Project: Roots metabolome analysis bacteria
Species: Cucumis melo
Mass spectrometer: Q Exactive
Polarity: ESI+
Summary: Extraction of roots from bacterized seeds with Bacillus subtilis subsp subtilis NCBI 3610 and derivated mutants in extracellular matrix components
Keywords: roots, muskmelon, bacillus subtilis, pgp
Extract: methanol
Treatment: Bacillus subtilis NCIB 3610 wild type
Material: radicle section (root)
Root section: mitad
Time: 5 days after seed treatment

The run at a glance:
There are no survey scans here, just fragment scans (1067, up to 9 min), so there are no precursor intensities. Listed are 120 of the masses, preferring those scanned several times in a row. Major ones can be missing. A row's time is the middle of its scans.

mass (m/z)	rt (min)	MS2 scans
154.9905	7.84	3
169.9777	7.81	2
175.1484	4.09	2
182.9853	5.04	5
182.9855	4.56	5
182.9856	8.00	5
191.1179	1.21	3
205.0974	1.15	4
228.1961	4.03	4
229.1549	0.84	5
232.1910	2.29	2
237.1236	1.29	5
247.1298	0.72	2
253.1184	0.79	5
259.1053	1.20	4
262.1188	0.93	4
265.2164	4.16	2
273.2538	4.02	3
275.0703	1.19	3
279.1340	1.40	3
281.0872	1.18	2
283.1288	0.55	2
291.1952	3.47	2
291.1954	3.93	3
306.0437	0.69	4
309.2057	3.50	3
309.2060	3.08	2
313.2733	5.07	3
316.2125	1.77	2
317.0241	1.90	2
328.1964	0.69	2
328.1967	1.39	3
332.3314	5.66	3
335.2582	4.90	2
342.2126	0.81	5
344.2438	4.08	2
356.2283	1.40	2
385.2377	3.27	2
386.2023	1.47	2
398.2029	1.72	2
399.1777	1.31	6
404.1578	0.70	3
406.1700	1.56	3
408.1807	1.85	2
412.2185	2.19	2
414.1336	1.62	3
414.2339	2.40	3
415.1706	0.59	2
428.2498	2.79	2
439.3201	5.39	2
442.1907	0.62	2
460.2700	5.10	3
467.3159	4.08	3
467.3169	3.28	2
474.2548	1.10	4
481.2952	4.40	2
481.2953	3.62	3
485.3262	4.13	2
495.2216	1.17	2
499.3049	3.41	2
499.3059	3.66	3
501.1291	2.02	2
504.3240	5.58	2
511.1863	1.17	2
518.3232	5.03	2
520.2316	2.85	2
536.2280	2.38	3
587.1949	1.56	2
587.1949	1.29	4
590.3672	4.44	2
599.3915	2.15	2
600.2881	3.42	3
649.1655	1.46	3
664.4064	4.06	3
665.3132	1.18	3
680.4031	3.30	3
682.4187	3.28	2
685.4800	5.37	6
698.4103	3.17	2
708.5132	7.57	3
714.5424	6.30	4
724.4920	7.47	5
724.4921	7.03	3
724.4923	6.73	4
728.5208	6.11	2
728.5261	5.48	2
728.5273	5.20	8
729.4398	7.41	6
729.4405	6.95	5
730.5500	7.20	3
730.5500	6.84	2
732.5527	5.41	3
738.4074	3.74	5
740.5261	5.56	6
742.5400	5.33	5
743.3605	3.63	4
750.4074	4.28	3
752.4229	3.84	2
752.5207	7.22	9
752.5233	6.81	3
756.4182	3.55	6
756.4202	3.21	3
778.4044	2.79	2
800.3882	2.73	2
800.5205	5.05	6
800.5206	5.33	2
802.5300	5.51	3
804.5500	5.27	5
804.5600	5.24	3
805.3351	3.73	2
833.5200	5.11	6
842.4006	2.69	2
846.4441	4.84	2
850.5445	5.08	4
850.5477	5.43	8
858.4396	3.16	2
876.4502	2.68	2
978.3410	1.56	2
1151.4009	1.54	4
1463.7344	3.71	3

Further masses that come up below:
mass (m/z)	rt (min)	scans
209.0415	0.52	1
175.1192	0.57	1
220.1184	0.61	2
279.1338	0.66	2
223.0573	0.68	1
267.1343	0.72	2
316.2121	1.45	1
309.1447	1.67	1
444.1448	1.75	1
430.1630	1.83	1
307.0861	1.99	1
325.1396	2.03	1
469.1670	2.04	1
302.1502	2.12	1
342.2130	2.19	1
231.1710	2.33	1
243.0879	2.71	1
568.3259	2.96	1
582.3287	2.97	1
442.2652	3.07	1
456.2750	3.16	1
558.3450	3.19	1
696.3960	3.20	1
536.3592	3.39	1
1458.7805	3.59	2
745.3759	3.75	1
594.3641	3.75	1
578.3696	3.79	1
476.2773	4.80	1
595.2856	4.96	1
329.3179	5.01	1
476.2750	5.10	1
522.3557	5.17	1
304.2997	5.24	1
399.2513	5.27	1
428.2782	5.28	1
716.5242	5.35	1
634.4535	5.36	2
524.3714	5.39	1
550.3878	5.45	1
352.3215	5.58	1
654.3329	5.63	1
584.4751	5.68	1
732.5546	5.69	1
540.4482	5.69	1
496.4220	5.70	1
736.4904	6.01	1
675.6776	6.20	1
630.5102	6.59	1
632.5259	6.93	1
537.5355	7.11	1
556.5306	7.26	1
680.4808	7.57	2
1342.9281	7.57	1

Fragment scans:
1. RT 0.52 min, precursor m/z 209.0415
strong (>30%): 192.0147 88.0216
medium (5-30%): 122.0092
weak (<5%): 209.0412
[M+H]+ of C6H12N2O2S2, probably 2-amino-3-(dimethylcarbamothioylsulfanyl)propanoic acid, CN(C)C(=S)SCC(N)C(=O)O.
Chance of each structure for C6H12N2O2S2 [M+H]+: 2-amino-3-(dimethylcarbamothioylsulfanyl)propanoic acid, CN(C)C(=S)SCC(N)C(=O)O (0.75) | not listed (0.25)
Fragment ions: 209.0412 precursor | 192.0147 C6H10NO2S2+ (NH3 lost) | 122.0092 C3H8NS2+ (C3H5NO2 lost) | 88.0216 C3H6NS+

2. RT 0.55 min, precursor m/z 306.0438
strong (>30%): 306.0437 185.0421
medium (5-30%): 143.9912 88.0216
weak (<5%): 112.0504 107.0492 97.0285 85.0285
[M+Na]+ of C9H17NO5S2, probably CN(C)C(=S)SC1OC(CO)C(O)C(O)C1O.
Chance of each structure for C9H17NO5S2 [M+Na]+: CN(C)C(=S)SC1OC(CO)C(O)C(O)C1O (0.75) | not listed (0.25)
Fragment ions: 306.0437 precursor | 143.9912 C3H7NNaS2+ | 88.0216 C3H6NS+

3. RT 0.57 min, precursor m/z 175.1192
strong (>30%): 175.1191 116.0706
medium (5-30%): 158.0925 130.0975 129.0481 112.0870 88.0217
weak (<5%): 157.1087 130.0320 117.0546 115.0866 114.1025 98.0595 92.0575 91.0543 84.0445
[M+H]+ of C6H14N4O2, probably Arginine, NC(N)=NCCCC(N)C(=O)O.
Chance of each structure for C6H14N4O2 [M+H]+: Arginine, NC(N)=NCCCC(N)C(=O)O (0.72) | not listed (0.28)
Fragment ions: 175.1191 precursor | 158.0925 C6H12N3O2+ (NH3 lost) | 157.1087 C6H13N4O+ (H2O lost) | 130.0975 C5H12N3O+ (CH3NO lost) | 116.0706 C5H10NO2+ from *CCCC(N)C(=O)O | 112.0870 C5H10N3+ (CH5NO2 lost)

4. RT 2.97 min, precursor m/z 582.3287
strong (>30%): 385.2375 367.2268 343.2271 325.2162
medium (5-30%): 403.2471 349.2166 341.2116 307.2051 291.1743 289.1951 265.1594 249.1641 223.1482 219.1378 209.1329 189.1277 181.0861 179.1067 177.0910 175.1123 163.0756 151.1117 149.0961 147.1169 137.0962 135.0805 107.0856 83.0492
Tentatively CC(=O)C1C(O)CC2(C)C3CC=C4C(CC(OC5OC(CO)C(O)C(O)C5O)C(=O)C4(C)C)C3(C)C(=O)CC12C or a related isomer (C30H44O10, [M+NH4]+). Likely class: Steroids and steroid derivatives.
Chance of each structure for C30H44O10 [M+NH4]+: CC(=O)C1C(O)CC2(C)C3CC=C4C(CC(OC5OC(CO)C(O)C(O)C5O)C(=O)C4(C)C)C3(C)C(=O)CC12C (0.39) | not listed (0.61)
Fragment ions: 403.2471 C24H35O5+ | 385.2375 C24H33O4+ | 343.2271 C22H31O3+ | 341.2116 C22H29O3+ | 325.2162 C22H29O2+ | 307.2051 C22H27O+ | 291.1743 C21H23O+ | 289.1951 C22H25+ | 265.1594 C19H21O+ | 249.1641 C19H21+ | 223.1482 C17H19+ | 219.1378 C14H19O2+ | 209.1329 C16H17+ | 189.1277 C13H17O+ | 181.0861 C10H13O3+ | 179.1067 C11H15O2+ | 177.0910 C11H13O2+ | 175.1123 C12H15O+ | 163.0756 C10H11O2+ | 151.1117 C10H15O+ | 149.0961 C10H13O+ | 147.1169 C11H15+ | 137.0962 C9H13O+ | 135.0805 C9H11O+ | 107.0856 C8H11+ | 83.0492 C5H7O+

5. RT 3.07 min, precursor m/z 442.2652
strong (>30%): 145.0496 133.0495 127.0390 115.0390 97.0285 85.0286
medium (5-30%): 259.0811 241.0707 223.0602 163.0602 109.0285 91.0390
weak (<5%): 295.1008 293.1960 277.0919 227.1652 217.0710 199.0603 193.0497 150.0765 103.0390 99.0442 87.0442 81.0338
2-octoxy-6-[[(2S,3R,4S,5R)-3,4,5-trihydroxyoxan-2-yl]oxymethyl]oxane-3,4,5-triol, C19H36O10, [M+NH4]+, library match (level 2). SMILES CCCCCCCCOC1OC(COC2OCC(O)C(O)C2O)C(O)C(O)C1O Isomers are not excluded.
Fragment ions: 293.1960 C14H29O6+ | 241.0707 C11H13O6+ | 227.1652 C13H23O3+ | 223.0602 C11H11O5+ | 217.0710 C9H13O6+ | 199.0603 C9H11O5+ | 193.0497 C10H9O4+ | 163.0602 C6H11O5+ | 150.0765 C5H12NO4+ | 145.0496 C6H9O4+ | 133.0495 C5H9O4+ | 127.0390 C6H7O3+ | 115.0390 C5H7O3+ | 109.0285 C6H5O2+ | 103.0390 C4H7O3+ | 99.0442 C5H7O2+ | 97.0285 C5H5O2+ | 91.0390 C3H7O3+ | 87.0442 C4H7O2+ | 85.0286 C4H5O2+

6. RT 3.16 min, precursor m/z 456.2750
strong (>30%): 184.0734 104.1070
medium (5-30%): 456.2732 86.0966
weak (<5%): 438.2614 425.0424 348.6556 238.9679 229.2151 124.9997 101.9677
Tentatively the lipid LPC 12:0;O (C20H42NO8P, [M+H]+).
Fragment ions: 456.2732 precursor | 184.0734 C5H15NO4P+ | 104.1070 C5H14NO+ | 86.0966 C5H12N+

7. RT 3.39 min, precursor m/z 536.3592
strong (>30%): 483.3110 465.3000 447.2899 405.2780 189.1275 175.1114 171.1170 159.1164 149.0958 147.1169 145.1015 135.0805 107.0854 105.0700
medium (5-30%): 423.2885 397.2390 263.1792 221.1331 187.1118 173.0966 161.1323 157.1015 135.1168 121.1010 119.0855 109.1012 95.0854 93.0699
Tentatively Cucurbitacin R, CC(C)(O)CCC(=O)C(C)(O)C1C(O)CC2(C)C3CC=C4C(CC(O)C(=O)C4(C)C)C3(C)C(=O)CC12C (C30H46O7, [M+NH4]+).
Chance of each structure for C30H46O7 [M+NH4]+: Cucurbitacin R, CC(C)(O)CCC(=O)C(C)(O)C1C(O)CC2(C)C3CC=C4C(CC(O)C(=O)C4(C)C)C3(C)C(=O)CC12C (0.56) | not listed (0.44)
Fragment ions: 483.3110 C30H43O5+ (2 H2O + NH3 lost) | 465.3000 C30H41O4+ | 447.2899 C30H39O3+ | 423.2885 C28H39O3+ | 405.2780 C28H37O2+ | 263.1792 C20H23+ | 221.1331 C17H17+ | 189.1275 C13H17O+ | 187.1118 C13H15O+ | 175.1114 C12H15O+ | 173.0966 C12H13O+ | 171.1170 C13H15+ | 161.1323 C12H17+ | 159.1164 C12H15+ | 157.1015 C12H13+ | 149.0958 C10H13O+ | 147.1169 C11H15+ | 145.1015 C11H13+ | 135.1168 C10H15+ | 135.0805 C9H11O+ | 121.1010 C9H13+ | 119.0855 C9H11+ | 109.1012 C8H13+ | 107.0854 C8H11+ | 105.0700 C8H9+ | 95.0854 C7H11+ | 93.0699 C7H9+

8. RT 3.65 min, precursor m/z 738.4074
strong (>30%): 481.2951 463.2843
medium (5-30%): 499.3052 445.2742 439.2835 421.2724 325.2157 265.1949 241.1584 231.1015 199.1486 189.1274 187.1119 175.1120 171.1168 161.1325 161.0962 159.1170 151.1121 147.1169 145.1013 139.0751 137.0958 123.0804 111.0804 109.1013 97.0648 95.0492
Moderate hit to Cucurbitacin B 2-O-beta-D-glucoside, CC(=O)OC(C)(C)C=CC(=O)C(C)(O)C1C(O)CC2(C)C3CC=C4C(CC(OC5OC(CO)C(O)C(O)C5O)C(=O)C4(C)C)C3(C)C(=O)CC12C; C38H56O13 as [M+NH4]+. The formula is firmer than the structure.
Fragment ions: 481.2951 C30H41O5+ | 421.2724 C28H37O3+ | 325.2157 C22H29O2+ | 265.1949 C20H25+ | 241.1584 C17H21O+ | 231.1015 C14H15O3+ | 199.1486 C15H19+ | 189.1274 C13H17O+ | 187.1119 C13H15O+ | 175.1120 C12H15O+ | 171.1168 C13H15+ | 161.1325 C12H17+ | 161.0962 C11H13O+ | 159.1170 C12H15+ | 151.1121 C10H15O+ | 147.1169 C11H15+ | 145.1013 C11H13+ | 139.0751 C8H11O2+ | 137.0958 C9H13O+ | 123.0804 C8H11O+ | 111.0804 C7H11O+ | 109.1013 C8H13+ | 97.0648 C6H9O+ | 95.0492 C6H7O+

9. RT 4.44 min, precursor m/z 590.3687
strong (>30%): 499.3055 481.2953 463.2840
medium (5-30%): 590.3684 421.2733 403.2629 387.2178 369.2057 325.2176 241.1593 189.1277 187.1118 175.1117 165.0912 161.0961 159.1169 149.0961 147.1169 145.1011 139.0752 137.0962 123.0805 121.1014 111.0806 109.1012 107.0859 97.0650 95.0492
Tentatively CCC(=O)OC(C)(C)C=CC(=O)C(C)(O)C1C(O)CC2(C)C3CC=C4C(CC(O)C(=O)C4(C)C)C3(C)C(=O)CC12C (C33H48O8, [M+NH4]+). Likely class: Steroids and steroid derivatives.
Chance of each structure for C33H48O8 [M+NH4]+: CCC(=O)OC(C)(C)C=CC(=O)C(C)(O)C1C(O)CC2(C)C3CC=C4C(CC(O)C(=O)C4(C)C)C3(C)C(=O)CC12C (0.62) | not listed (0.38)
Fragment ions: 590.3684 precursor | 499.3055 C30H43O6+ (C3H9NO2 lost) | 481.2953 C30H41O5+ | 463.2840 C30H39O4+ | 387.2178 C23H31O5+ | 369.2057 C23H29O4+ | 325.2176 C22H29O2+ | 241.1593 C17H21O+ | 189.1277 C13H17O+ | 187.1118 C13H15O+ | 175.1117 C12H15O+ | 165.0912 C10H13O2+ | 161.0961 C11H13O+ | 159.1169 C12H15+ | 149.0961 C10H13O+ | 147.1169 C11H15+ | 145.1011 C11H13+ | 139.0752 C8H11O2+ | 137.0962 C9H13O+ | 123.0805 C8H11O+ | 121.1014 C9H13+ | 111.0806 C7H11O+ | 109.1012 C8H13+ | 107.0859 C8H11+ | 97.0650 C6H9O+ | 95.0492 C6H7O+

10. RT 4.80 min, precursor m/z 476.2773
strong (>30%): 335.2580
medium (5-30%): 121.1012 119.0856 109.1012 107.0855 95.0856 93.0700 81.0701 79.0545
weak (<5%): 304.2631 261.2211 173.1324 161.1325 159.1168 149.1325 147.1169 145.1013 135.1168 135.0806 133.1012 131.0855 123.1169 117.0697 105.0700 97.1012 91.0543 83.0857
lysophosphatidylethanolamine; LPE 18:3; C23H42NO7P; [M+H]+. Double-bond position and branching are not determined.
Fragment ions: 335.2580 C21H35O3+ | 121.1012 C9H13+ | 119.0856 C9H11+ | 109.1012 C8H13+ | 107.0855 C8H11+ | 95.0856 C7H11+ | 93.0700 C7H9+ | 81.0701 C6H9+ | 79.0545 C6H7+

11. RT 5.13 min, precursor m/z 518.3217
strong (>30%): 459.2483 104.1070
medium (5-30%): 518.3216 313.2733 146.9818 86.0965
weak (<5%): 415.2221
C24H50NO7P, seen as [M+Na]+: LPC 16:0. Belongs to lysophosphatidylcholine.
Fragment ions: 518.3216 precursor | 459.2483 C21H41NaO7P+ (C3H9N lost) | 415.2221 C19H37NaO6P+ | 313.2733 C19H37O3+ | 146.9818 C2H5NaO4P+ | 104.1070 C5H14NO+ | 86.0965 C5H12N+

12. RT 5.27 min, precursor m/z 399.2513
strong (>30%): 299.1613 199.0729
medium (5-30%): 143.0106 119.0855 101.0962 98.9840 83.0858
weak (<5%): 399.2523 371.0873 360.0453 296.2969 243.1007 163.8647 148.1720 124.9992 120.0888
[M+H]+ of Tri(butoxyethyl)phosphate (C18H39O7P); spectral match. CCCCOCCOP(=O)(OCCOCCCC)OCCOCCCC No standard was run, so an isomer is possible. Compound class: Organic acids and derivatives / Organic phosphoric acids and derivatives.
Fragment ions: 399.2523 precursor | 299.1613 C12H28O6P+ from *OP(=O)(OCCOCCCC)OCCOCCCC | 199.0729 C6H16O5P+ | 143.0106 C2H8O5P+ | 124.9992 C2H6O4P+ | 101.0962 C6H13O+ from *CCOCCCC | 98.9840 H4O4P+ | 83.0858 C6H11+

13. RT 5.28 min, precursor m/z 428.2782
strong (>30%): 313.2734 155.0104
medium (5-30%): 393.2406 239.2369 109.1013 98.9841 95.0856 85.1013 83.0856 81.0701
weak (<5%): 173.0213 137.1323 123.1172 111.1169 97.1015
Likely the lipid LPA 16:0 (C19H39O7P, [M+NH4]+).
Fragment ions: 393.2406 C19H38O6P+ (H2O + NH3 lost) | 239.2369 C16H31O+ | 155.0104 C3H8O5P+ | 123.1172 C9H15+ | 109.1013 C8H13+ | 98.9841 H4O4P+ | 97.1015 C7H13+ | 95.0856 C7H11+ | 85.1013 C6H13+ | 83.0856 C6H11+ | 81.0701 C6H9+

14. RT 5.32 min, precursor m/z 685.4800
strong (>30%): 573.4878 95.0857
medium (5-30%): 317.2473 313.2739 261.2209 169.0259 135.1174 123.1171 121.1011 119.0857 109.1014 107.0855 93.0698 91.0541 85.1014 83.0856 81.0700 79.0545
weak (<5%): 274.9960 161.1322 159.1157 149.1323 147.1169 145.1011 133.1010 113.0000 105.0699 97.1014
Tentatively CCC=CCC=CCC=CCCCCCCCC(=O)OC(COC(=O)CCCCCCCCCCCCCCC)COP(=O)(O)OC or a related isomer (C38H69O8P, [M+H]+). Likely class: Glycerophospholipids.
Fragment ions: 573.4878 C37H65O4+ | 317.2473 C21H33O2+ | 313.2739 C19H37O3+ | 261.2209 C18H29O+ | 169.0259 C4H10O5P+ | 161.1322 C12H17+ | 147.1169 C11H15+ | 145.1011 C11H13+ | 135.1174 C10H15+ | 123.1171 C9H15+ | 121.1011 C9H13+ | 119.0857 C9H11+ | 113.0000 CH6O4P+ | 109.1014 C8H13+ | 107.0855 C8H11+ | 105.0699 C8H9+ | 97.1014 C7H13+ | 95.0857 C7H11+ | 93.0698 C7H9+ | 91.0541 C7H7+ | 85.1014 C6H13+ | 83.0856 C6H11+ | 81.0700 C6H9+ | 79.0545 C6H7+

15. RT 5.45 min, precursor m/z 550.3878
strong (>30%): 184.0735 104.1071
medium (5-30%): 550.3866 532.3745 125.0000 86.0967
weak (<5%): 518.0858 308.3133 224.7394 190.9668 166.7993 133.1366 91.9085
[M+H]+ of LPC 20:1, C28H56NO7P (rule-based lipid annotation). The chain is known only by its carbons and double bonds.
Fragment ions: 550.3866 precursor | 532.3745 C28H55NO6P+ (H2O lost) | 184.0735 C5H15NO4P+ | 125.0000 C2H6O4P+ | 104.1071 C5H14NO+ | 86.0967 C5H12N+

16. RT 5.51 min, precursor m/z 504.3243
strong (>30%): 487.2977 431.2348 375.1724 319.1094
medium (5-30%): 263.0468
Tentatively CC(C)(C)c1cc2c(c(C(C)(C)C)c1)OP(=O)(O)Oc1c(cc(C(C)(C)C)cc1C(C)(C)C)C2 (C29H43O4P, [M+NH4]+).
Chance of each structure for C29H43O4P [M+NH4]+: CC(C)(C)c1cc2c(c(C(C)(C)C)c1)OP(=O)(O)Oc1c(cc(C(C)(C)C)cc1C(C)(C)C)C2 (0.63) | not listed (0.37)
Fragment ions: 487.2977 C29H44O4P+ (NH3 lost) | 431.2348 C25H36O4P+ (C4H11N lost) | 375.1724 C21H28O4P+ | 319.1094 C17H20O4P+ | 263.0468 C13H12O4P+

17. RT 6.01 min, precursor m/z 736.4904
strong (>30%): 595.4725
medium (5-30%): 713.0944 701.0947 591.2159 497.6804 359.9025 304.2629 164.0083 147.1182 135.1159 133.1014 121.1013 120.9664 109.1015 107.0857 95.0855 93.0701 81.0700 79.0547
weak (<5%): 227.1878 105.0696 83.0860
Lipid: PE 36:6 (C41H70NO8P, [M+H]+).
Fragment ions: 595.4725 C39H63O4+ | 304.2629 C20H34NO+ | 133.1014 C10H13+ | 121.1013 C9H13+ | 109.1015 C8H13+ | 107.0857 C8H11+ | 105.0696 C8H9+ | 95.0855 C7H11+ | 93.0701 C7H9+ | 83.0860 C6H11+ | 81.0700 C6H9+ | 79.0547 C6H7+

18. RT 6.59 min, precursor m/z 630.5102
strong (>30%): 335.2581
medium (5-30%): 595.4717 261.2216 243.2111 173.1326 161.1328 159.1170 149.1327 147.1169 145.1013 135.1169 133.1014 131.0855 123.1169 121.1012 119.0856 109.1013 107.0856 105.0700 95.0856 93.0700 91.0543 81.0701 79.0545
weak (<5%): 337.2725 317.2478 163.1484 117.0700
[M+NH4]+ of DG 18:3_18:3, C39H64O5 (rule-based lipid annotation). Double-bond positions are not determined.
Fragment ions: 595.4717 C39H63O4+ (H2O + NH3 lost) | 337.2725 C21H37O3+ | 335.2581 C21H35O3+ | 261.2216 C18H29O+ | 243.2111 C18H27+ | 173.1326 C13H17+ | 163.1484 C12H19+ | 161.1328 C12H17+ | 159.1170 C12H15+ | 149.1327 C11H17+ | 147.1169 C11H15+ | 145.1013 C11H13+ | 135.1169 C10H15+ | 133.1014 C10H13+ | 131.0855 C10H11+ | 123.1169 C9H15+ | 121.1012 C9H13+ | 119.0856 C9H11+ | 117.0700 C9H9+ | 109.1013 C8H13+ | 107.0856 C8H11+ | 105.0700 C8H9+ | 95.0856 C7H11+ | 93.0700 C7H9+ | 91.0543 C7H7+ | 81.0701 C6H9+ | 79.0545 C6H7+

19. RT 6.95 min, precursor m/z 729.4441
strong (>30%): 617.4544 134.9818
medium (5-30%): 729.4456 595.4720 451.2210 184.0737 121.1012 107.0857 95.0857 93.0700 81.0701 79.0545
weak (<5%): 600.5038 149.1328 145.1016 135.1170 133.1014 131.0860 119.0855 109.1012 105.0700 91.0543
Likely CCC=CCC=CCC=CCCCCCCCC(=O)OCC(COP(=O)(O)OC)OC(=O)CCCCCCCC=CCC=CCC=CCC or a close isomer (C40H67O8P, [M+Na]+). This ion alone may not settle the call.
Fragment ions: 729.4456 precursor | 451.2210 C22H37NaO6P+ | 134.9818 CH5NaO4P+ | 121.1012 C9H13+ | 119.0855 C9H11+ | 107.0857 C8H11+ | 105.0700 C8H9+ | 95.0857 C7H11+ | 93.0700 C7H9+ | 81.0701 C6H9+ | 79.0545 C6H7+

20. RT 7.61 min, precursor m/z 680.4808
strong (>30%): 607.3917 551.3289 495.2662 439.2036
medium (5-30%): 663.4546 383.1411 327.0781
[M+NH4]+ of C42H63O4P, probably Tris(2,4-di-tert-butylphenyl)phosphate, CC(C)(C)c1ccc(OP(=O)(Oc2ccc(C(C)(C)C)cc2C(C)(C)C)Oc2ccc(C(C)(C)C)cc2C(C)(C)C)c(C(C)(C)C)c1.
Chance of each structure for C42H63O4P [M+NH4]+: Tris(2,4-di-tert-butylphenyl)phosphate, CC(C)(C)c1ccc(OP(=O)(Oc2ccc(C(C)(C)C)cc2C(C)(C)C)Oc2ccc(C(C)(C)C)cc2C(C)(C)C)c(C(C)(C)C)c1 (0.84) | not listed (0.16)
Fragment ions: 663.4546 C42H64O4P+ (NH3 lost) | 607.3917 C38H56O4P+ (C4H11N lost) | 551.3289 C34H48O4P+ | 495.2662 C30H40O4P+ | 439.2036 C26H32O4P+ | 383.1411 C22H24O4P+ | 327.0781 C18H16O4P+

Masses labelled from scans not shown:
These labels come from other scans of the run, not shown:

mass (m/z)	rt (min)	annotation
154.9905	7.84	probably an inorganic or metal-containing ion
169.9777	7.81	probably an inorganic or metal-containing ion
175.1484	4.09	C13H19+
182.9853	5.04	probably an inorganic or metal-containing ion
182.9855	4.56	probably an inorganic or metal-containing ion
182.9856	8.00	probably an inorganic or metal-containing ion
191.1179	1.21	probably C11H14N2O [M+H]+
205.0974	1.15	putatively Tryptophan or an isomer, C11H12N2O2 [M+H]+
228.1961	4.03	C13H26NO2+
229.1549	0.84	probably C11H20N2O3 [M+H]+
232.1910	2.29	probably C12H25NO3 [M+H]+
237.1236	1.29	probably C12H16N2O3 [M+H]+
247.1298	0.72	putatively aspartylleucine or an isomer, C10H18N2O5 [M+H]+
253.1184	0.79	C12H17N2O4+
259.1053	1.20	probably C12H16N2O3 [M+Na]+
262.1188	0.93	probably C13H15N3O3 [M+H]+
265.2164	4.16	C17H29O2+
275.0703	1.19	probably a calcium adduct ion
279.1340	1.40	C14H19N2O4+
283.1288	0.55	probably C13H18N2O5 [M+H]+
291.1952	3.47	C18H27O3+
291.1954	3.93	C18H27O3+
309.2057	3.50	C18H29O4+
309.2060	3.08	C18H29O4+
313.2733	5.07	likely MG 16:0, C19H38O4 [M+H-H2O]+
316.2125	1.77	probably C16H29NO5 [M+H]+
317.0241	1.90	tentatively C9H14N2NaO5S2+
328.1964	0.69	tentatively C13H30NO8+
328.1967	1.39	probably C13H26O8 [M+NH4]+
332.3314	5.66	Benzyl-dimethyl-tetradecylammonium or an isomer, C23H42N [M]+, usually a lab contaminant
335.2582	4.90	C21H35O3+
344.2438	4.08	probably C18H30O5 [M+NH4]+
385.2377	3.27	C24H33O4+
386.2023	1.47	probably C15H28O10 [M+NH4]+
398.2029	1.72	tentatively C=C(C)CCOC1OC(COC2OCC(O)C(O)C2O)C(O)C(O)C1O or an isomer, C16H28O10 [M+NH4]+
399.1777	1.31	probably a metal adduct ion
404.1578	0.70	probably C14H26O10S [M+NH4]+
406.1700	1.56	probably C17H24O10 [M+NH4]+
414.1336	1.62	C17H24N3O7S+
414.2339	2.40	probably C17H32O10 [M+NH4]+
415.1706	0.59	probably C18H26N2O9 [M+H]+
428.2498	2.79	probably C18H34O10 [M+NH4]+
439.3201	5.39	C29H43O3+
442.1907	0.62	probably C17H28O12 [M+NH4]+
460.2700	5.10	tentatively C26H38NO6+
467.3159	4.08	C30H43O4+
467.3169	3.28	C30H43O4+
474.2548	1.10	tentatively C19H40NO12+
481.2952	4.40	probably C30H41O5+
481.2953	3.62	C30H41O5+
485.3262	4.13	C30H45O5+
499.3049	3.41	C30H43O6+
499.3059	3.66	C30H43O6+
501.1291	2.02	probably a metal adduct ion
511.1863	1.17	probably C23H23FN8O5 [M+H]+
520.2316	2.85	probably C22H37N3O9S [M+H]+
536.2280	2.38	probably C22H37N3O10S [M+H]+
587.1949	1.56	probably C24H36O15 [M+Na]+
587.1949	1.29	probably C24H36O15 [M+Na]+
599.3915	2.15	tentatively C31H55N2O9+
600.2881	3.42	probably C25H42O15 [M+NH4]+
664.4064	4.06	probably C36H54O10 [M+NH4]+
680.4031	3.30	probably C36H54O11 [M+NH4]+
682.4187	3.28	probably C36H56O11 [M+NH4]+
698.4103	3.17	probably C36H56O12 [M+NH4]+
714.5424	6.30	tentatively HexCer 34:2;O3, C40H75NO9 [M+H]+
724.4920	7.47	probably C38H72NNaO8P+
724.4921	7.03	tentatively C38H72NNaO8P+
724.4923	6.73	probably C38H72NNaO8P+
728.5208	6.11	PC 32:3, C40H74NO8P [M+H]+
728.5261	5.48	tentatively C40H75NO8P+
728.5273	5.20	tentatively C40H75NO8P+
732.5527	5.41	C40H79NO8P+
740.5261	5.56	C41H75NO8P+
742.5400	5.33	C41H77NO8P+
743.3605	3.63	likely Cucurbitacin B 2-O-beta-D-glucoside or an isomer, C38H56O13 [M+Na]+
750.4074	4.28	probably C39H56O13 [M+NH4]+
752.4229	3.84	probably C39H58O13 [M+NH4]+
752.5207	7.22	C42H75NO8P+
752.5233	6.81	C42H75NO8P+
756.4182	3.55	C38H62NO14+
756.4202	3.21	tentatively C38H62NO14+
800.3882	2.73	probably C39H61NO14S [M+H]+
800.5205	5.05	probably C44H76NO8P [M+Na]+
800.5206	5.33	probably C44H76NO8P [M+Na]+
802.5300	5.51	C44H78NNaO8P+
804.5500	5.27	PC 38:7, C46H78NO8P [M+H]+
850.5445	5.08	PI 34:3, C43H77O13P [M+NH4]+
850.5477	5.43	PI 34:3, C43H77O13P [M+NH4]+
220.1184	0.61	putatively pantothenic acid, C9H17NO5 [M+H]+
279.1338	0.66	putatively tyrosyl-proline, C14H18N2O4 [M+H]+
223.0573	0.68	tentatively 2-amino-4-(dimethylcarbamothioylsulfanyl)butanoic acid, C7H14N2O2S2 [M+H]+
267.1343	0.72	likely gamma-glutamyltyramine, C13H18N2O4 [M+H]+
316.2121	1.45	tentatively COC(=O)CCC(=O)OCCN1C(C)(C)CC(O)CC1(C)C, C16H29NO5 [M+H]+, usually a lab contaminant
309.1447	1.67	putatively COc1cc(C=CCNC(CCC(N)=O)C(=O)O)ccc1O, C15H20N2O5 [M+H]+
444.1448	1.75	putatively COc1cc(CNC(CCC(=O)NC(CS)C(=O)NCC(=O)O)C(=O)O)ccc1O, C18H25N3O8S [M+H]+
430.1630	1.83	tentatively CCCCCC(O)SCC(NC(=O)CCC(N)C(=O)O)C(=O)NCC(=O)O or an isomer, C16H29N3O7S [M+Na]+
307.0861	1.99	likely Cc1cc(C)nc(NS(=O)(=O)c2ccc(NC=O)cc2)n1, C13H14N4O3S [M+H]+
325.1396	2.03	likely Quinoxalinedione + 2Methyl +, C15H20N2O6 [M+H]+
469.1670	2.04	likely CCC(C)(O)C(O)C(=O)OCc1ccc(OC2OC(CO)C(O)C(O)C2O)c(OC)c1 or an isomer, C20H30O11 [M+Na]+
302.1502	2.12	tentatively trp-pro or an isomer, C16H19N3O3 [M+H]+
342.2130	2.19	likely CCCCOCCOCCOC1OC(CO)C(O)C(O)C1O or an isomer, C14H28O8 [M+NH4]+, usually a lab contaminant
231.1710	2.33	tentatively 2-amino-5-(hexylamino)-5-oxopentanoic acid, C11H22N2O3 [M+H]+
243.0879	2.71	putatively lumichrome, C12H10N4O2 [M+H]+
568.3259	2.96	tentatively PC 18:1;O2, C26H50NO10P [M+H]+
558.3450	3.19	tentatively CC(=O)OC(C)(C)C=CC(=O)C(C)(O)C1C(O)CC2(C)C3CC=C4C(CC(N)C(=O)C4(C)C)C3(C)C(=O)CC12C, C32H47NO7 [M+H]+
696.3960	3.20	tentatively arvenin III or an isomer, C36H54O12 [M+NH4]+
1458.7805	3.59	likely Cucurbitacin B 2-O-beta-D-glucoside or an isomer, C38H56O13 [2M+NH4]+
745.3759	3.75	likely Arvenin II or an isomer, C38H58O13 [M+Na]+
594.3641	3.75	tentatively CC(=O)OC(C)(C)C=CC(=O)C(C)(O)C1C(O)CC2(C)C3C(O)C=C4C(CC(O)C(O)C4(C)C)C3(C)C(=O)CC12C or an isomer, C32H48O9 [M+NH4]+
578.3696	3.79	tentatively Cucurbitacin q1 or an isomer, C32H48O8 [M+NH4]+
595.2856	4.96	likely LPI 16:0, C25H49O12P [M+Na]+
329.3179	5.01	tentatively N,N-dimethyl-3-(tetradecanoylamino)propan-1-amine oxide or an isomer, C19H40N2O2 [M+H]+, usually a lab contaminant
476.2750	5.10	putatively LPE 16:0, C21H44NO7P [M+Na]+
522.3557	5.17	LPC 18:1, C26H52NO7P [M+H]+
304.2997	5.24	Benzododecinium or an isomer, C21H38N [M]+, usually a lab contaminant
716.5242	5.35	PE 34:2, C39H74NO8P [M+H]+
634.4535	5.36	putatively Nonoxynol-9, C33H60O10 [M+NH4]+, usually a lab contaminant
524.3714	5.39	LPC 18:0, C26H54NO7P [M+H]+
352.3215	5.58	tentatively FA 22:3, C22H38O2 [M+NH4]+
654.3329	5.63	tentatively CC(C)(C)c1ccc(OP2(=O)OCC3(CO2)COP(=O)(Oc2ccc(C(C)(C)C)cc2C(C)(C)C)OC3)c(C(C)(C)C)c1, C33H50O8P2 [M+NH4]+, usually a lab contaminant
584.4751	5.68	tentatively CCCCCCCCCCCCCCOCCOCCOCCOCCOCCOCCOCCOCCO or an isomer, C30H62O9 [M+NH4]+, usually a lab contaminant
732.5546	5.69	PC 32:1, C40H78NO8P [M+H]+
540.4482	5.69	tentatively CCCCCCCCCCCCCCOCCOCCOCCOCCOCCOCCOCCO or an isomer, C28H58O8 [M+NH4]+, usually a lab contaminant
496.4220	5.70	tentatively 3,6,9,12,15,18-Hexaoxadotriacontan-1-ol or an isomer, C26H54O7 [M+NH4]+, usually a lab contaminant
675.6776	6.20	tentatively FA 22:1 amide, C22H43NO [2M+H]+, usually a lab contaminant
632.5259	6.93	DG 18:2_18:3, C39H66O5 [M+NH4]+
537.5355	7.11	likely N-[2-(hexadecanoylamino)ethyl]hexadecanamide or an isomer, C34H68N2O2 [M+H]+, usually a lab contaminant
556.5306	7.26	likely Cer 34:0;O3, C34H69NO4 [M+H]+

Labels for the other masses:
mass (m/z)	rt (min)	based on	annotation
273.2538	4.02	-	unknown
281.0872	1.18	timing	probably [M+2Na-H]+ of the molecule that gives 259.1053 (C12H16N2O3)
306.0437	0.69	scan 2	likely CN(C)C(=S)SC1OC(CO)C(O)C(O)C1O, C9H17NO5S2 [M+Na]+
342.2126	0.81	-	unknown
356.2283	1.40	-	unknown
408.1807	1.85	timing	probably [M+H]+ of the molecule that gives 430.1630 (C16H29N3O7S)
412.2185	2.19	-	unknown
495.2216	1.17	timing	probably [2M+Na]+ of the molecule that gives 259.1053 (C12H16N2O3)
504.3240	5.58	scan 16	tentatively CC(C)(C)c1cc2c(c(C(C)(C)C)c1)OP(=O)(O)Oc1c(cc(C(C)(C)C)cc1C(C)(C)C)C2, C29H43O4P [M+NH4]+, usually a lab contaminant
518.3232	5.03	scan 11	putatively LPC 16:0, C24H50NO7P [M+Na]+
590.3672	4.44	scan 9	tentatively CCC(=O)OC(C)(C)C=CC(=O)C(C)(O)C1C(O)CC2(C)C3CC=C4C(CC(O)C(=O)C4(C)C)C3(C)C(=O)CC12C, C33H48O8 [M+NH4]+
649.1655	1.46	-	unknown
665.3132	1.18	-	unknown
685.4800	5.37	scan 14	tentatively CCC=CCC=CCC=CCCCCCCCC(=O)OC(COC(=O)CCCCCCCCCCCCCCC)COP(=O)(O)OC or an isomer, C38H69O8P [M+H]+
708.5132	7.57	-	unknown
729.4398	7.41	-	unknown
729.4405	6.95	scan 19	likely CCC=CCC=CCC=CCCCCCCCC(=O)OCC(COP(=O)(O)OC)OC(=O)CCCCCCCC=CCC=CCC=CCC or an isomer, C40H67O8P [M+Na]+
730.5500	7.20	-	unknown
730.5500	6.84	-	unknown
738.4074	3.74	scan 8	tentatively Cucurbitacin B 2-O-beta-D-glucoside or an isomer, C38H56O13 [M+NH4]+
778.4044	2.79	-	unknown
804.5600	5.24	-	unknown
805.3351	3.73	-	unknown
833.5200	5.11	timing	probably [M+H]+ of the molecule that gives 850.5445 (PI 34:3)
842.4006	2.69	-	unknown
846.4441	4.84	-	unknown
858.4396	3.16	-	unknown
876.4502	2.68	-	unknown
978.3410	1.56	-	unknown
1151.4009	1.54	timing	probably [2M+Na]+ of the molecule that gives 587.1949 (C24H36O15)
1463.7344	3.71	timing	probably [2M+Na]+ of the molecule that gives 738.4074 (tentatively Cucurbitacin B 2-O-beta-D-glucoside or an isomer)
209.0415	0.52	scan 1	likely 2-amino-3-(dimethylcarbamothioylsulfanyl)propanoic acid, C6H12N2O2S2 [M+H]+
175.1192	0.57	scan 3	likely Arginine, C6H14N4O2 [M+H]+
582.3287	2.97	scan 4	tentatively CC(=O)C1C(O)CC2(C)C3CC=C4C(CC(OC5OC(CO)C(O)C(O)C5O)C(=O)C4(C)C)C3(C)C(=O)CC12C or an isomer, C30H44O10 [M+NH4]+
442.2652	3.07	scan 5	putatively 2-octoxy-6-[[(2S,3R,4S,5R)-3,4,5-trihydroxyoxan-2-yl]oxymethyl]oxane-3,4,5-triol or an isomer, C19H36O10 [M+NH4]+
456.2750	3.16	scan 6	tentatively LPC 12:0;O, C20H42NO8P [M+H]+
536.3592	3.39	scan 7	tentatively Cucurbitacin R, C30H46O7 [M+NH4]+
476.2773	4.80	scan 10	LPE 18:3, C23H42NO7P [M+H]+
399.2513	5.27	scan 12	putatively Tri(butoxyethyl)phosphate, C18H39O7P [M+H]+, usually a lab contaminant
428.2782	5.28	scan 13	likely LPA 16:0, C19H39O7P [M+NH4]+
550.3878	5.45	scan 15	LPC 20:1, C28H56NO7P [M+H]+
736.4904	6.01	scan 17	PE 36:6, C41H70NO8P [M+H]+
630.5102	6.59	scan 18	DG 18:3_18:3, C39H64O5 [M+NH4]+
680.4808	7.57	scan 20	likely Tris(2,4-di-tert-butylphenyl)phosphate, C42H63O4P [M+NH4]+, usually a lab contaminant
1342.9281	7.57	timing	probably [2M+NH4]+ of the molecule that gives 680.4808 (likely Tris(2,4-di-tert-butylphenyl)phosphate), usually a lab contaminant

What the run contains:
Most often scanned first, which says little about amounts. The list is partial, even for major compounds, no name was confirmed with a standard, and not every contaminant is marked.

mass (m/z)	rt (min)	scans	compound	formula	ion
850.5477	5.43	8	PI 34:3	C43H77O13P	[M+NH4]+
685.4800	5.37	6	tentatively CCC=CCC=CCC=CCCCCCCCC(=O)OC(COC(=O)CCCCCCCCCCCCCCC)COP(=O)(O)OC or an isomer	C38H69O8P	[M+H]+
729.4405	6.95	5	likely CCC=CCC=CCC=CCCCCCCCC(=O)OCC(COP(=O)(O)OC)OC(=O)CCCCCCCC=CCC=CCC=CCC or an isomer	C40H67O8P	[M+Na]+
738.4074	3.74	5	tentatively Cucurbitacin B 2-O-beta-D-glucoside or an isomer	C38H56O13	[M+NH4]+
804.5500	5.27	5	PC 38:7	C46H78NO8P	[M+H]+
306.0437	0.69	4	likely CN(C)C(=S)SC1OC(CO)C(O)C(O)C1O	C9H17NO5S2	[M+Na]+
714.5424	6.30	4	tentatively HexCer 34:2;O3	C40H75NO9	[M+H]+
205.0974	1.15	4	putatively Tryptophan or an isomer	C11H12N2O2	[M+H]+
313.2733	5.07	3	likely MG 16:0	C19H38O4	[M+H-H2O]+
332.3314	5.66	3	Benzyl-dimethyl-tetradecylammonium or an isomer, usually a lab contaminant	C23H42N	[M]+
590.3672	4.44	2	tentatively CCC(=O)OC(C)(C)C=CC(=O)C(C)(O)C1C(O)CC2(C)C3CC=C4C(CC(O)C(=O)C4(C)C)C3(C)C(=O)CC12C	C33H48O8	[M+NH4]+
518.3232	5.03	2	putatively LPC 16:0	C24H50NO7P	[M+Na]+
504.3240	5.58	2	tentatively CC(C)(C)c1cc2c(c(C(C)(C)C)c1)OP(=O)(O)Oc1c(cc(C(C)(C)C)cc1C(C)(C)C)C2, usually a lab contaminant	C29H43O4P	[M+NH4]+
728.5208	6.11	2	PC 32:3	C40H74NO8P	[M+H]+
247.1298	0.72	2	putatively aspartylleucine or an isomer	C10H18N2O5	[M+H]+
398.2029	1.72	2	tentatively C=C(C)CCOC1OC(COC2OCC(O)C(O)C2O)C(O)C(O)C1O or an isomer	C16H28O10	[M+NH4]+
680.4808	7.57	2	likely Tris(2,4-di-tert-butylphenyl)phosphate, usually a lab contaminant	C42H63O4P	[M+NH4]+
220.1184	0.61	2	putatively pantothenic acid	C9H17NO5	[M+H]+
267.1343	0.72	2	likely gamma-glutamyltyramine	C13H18N2O4	[M+H]+
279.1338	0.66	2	putatively tyrosyl-proline	C14H18N2O4	[M+H]+
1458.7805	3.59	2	likely Cucurbitacin B 2-O-beta-D-glucoside or an isomer	C38H56O13	[2M+NH4]+
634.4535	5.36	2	putatively Nonoxynol-9, usually a lab contaminant	C33H60O10	[M+NH4]+
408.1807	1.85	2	tentatively CCCCCC(O)SCC(NC(=O)CCC(N)C(=O)O)C(=O)NCC(=O)O or an isomer	C16H29N3O7S	probably [M+H]+
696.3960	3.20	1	tentatively arvenin III or an isomer	C36H54O12	[M+NH4]+
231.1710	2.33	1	tentatively 2-amino-5-(hexylamino)-5-oxopentanoic acid	C11H22N2O3	[M+H]+
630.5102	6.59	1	DG 18:3_18:3	C39H64O5	[M+NH4]+
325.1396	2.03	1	likely Quinoxalinedione + 2Methyl +	C15H20N2O6	[M+H]+
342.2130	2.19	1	likely CCCCOCCOCCOC1OC(CO)C(O)C(O)C1O or an isomer, usually a lab contaminant	C14H28O8	[M+NH4]+
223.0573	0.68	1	tentatively 2-amino-4-(dimethylcarbamothioylsulfanyl)butanoic acid	C7H14N2O2S2	[M+H]+
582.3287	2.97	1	tentatively CC(=O)C1C(O)CC2(C)C3CC=C4C(CC(OC5OC(CO)C(O)C(O)C5O)C(=O)C4(C)C)C3(C)C(=O)CC12C or an isomer	C30H44O10	[M+NH4]+
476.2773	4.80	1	LPE 18:3	C23H42NO7P	[M+H]+
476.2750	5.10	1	putatively LPE 16:0	C21H44NO7P	[M+Na]+
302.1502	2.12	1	tentatively trp-pro or an isomer	C16H19N3O3	[M+H]+
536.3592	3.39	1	tentatively Cucurbitacin R	C30H46O7	[M+NH4]+
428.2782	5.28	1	likely LPA 16:0	C19H39O7P	[M+NH4]+
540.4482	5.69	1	tentatively CCCCCCCCCCCCCCOCCOCCOCCOCCOCCOCCOCCO or an isomer, usually a lab contaminant	C28H58O8	[M+NH4]+
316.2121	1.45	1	tentatively COC(=O)CCC(=O)OCCN1C(C)(C)CC(O)CC1(C)C, usually a lab contaminant	C16H29NO5	[M+H]+
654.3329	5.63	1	tentatively CC(C)(C)c1ccc(OP2(=O)OCC3(CO2)COP(=O)(Oc2ccc(C(C)(C)C)cc2C(C)(C)C)OC3)c(C(C)(C)C)c1, usually a lab contaminant	C33H50O8P2	[M+NH4]+
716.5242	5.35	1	PE 34:2	C39H74NO8P	[M+H]+
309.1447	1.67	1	putatively COc1cc(C=CCNC(CCC(N)=O)C(=O)O)ccc1O	C15H20N2O5	[M+H]+
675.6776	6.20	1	tentatively FA 22:1 amide, usually a lab contaminant	C22H43NO	[2M+H]+
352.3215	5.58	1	tentatively FA 22:3	C22H38O2	[M+NH4]+
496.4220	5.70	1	tentatively 3,6,9,12,15,18-Hexaoxadotriacontan-1-ol or an isomer, usually a lab contaminant	C26H54O7	[M+NH4]+
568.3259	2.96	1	tentatively PC 18:1;O2	C26H50NO10P	[M+H]+
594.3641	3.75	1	tentatively CC(=O)OC(C)(C)C=CC(=O)C(C)(O)C1C(O)CC2(C)C3C(O)C=C4C(CC(O)C(O)C4(C)C)C3(C)C(=O)CC12C or an isomer	C32H48O9	[M+NH4]+
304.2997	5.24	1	Benzododecinium or an isomer, usually a lab contaminant	C21H38N	[M]+
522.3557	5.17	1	LPC 18:1	C26H52NO7P	[M+H]+
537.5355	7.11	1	likely N-[2-(hexadecanoylamino)ethyl]hexadecanamide or an isomer, usually a lab contaminant	C34H68N2O2	[M+H]+
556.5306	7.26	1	likely Cer 34:0;O3	C34H69NO4	[M+H]+
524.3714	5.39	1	LPC 18:0	C26H54NO7P	[M+H]+
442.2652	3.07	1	putatively 2-octoxy-6-[[(2S,3R,4S,5R)-3,4,5-trihydroxyoxan-2-yl]oxymethyl]oxane-3,4,5-triol or an isomer	C19H36O10	[M+NH4]+
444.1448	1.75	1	putatively COc1cc(CNC(CCC(=O)NC(CS)C(=O)NCC(=O)O)C(=O)O)ccc1O	C18H25N3O8S	[M+H]+
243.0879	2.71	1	putatively lumichrome	C12H10N4O2	[M+H]+
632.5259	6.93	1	DG 18:2_18:3	C39H66O5	[M+NH4]+
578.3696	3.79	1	tentatively Cucurbitacin q1 or an isomer	C32H48O8	[M+NH4]+
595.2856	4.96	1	likely LPI 16:0	C25H49O12P	[M+Na]+
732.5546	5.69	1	PC 32:1	C40H78NO8P	[M+H]+
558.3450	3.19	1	tentatively CC(=O)OC(C)(C)C=CC(=O)C(C)(O)C1C(O)CC2(C)C3CC=C4C(CC(N)C(=O)C4(C)C)C3(C)C(=O)CC12C	C32H47NO7	[M+H]+
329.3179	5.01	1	tentatively N,N-dimethyl-3-(tetradecanoylamino)propan-1-amine oxide or an isomer, usually a lab contaminant	C19H40N2O2	[M+H]+
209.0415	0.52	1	likely 2-amino-3-(dimethylcarbamothioylsulfanyl)propanoic acid	C6H12N2O2S2	[M+H]+
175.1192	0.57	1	likely Arginine	C6H14N4O2	[M+H]+
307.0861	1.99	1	likely Cc1cc(C)nc(NS(=O)(=O)c2ccc(NC=O)cc2)n1	C13H14N4O3S	[M+H]+
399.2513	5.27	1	putatively Tri(butoxyethyl)phosphate, usually a lab contaminant	C18H39O7P	[M+H]+
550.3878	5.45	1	LPC 20:1	C28H56NO7P	[M+H]+
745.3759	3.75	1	likely Arvenin II or an isomer	C38H58O13	[M+Na]+
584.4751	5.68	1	tentatively CCCCCCCCCCCCCCOCCOCCOCCOCCOCCOCCOCCOCCO or an isomer, usually a lab contaminant	C30H62O9	[M+NH4]+
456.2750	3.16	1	tentatively LPC 12:0;O	C20H42NO8P	[M+H]+
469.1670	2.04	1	likely CCC(C)(O)C(O)C(=O)OCc1ccc(OC2OC(CO)C(O)C(O)C2O)c(OC)c1 or an isomer	C20H30O11	[M+Na]+
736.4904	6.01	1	PE 36:6	C41H70NO8P	[M+H]+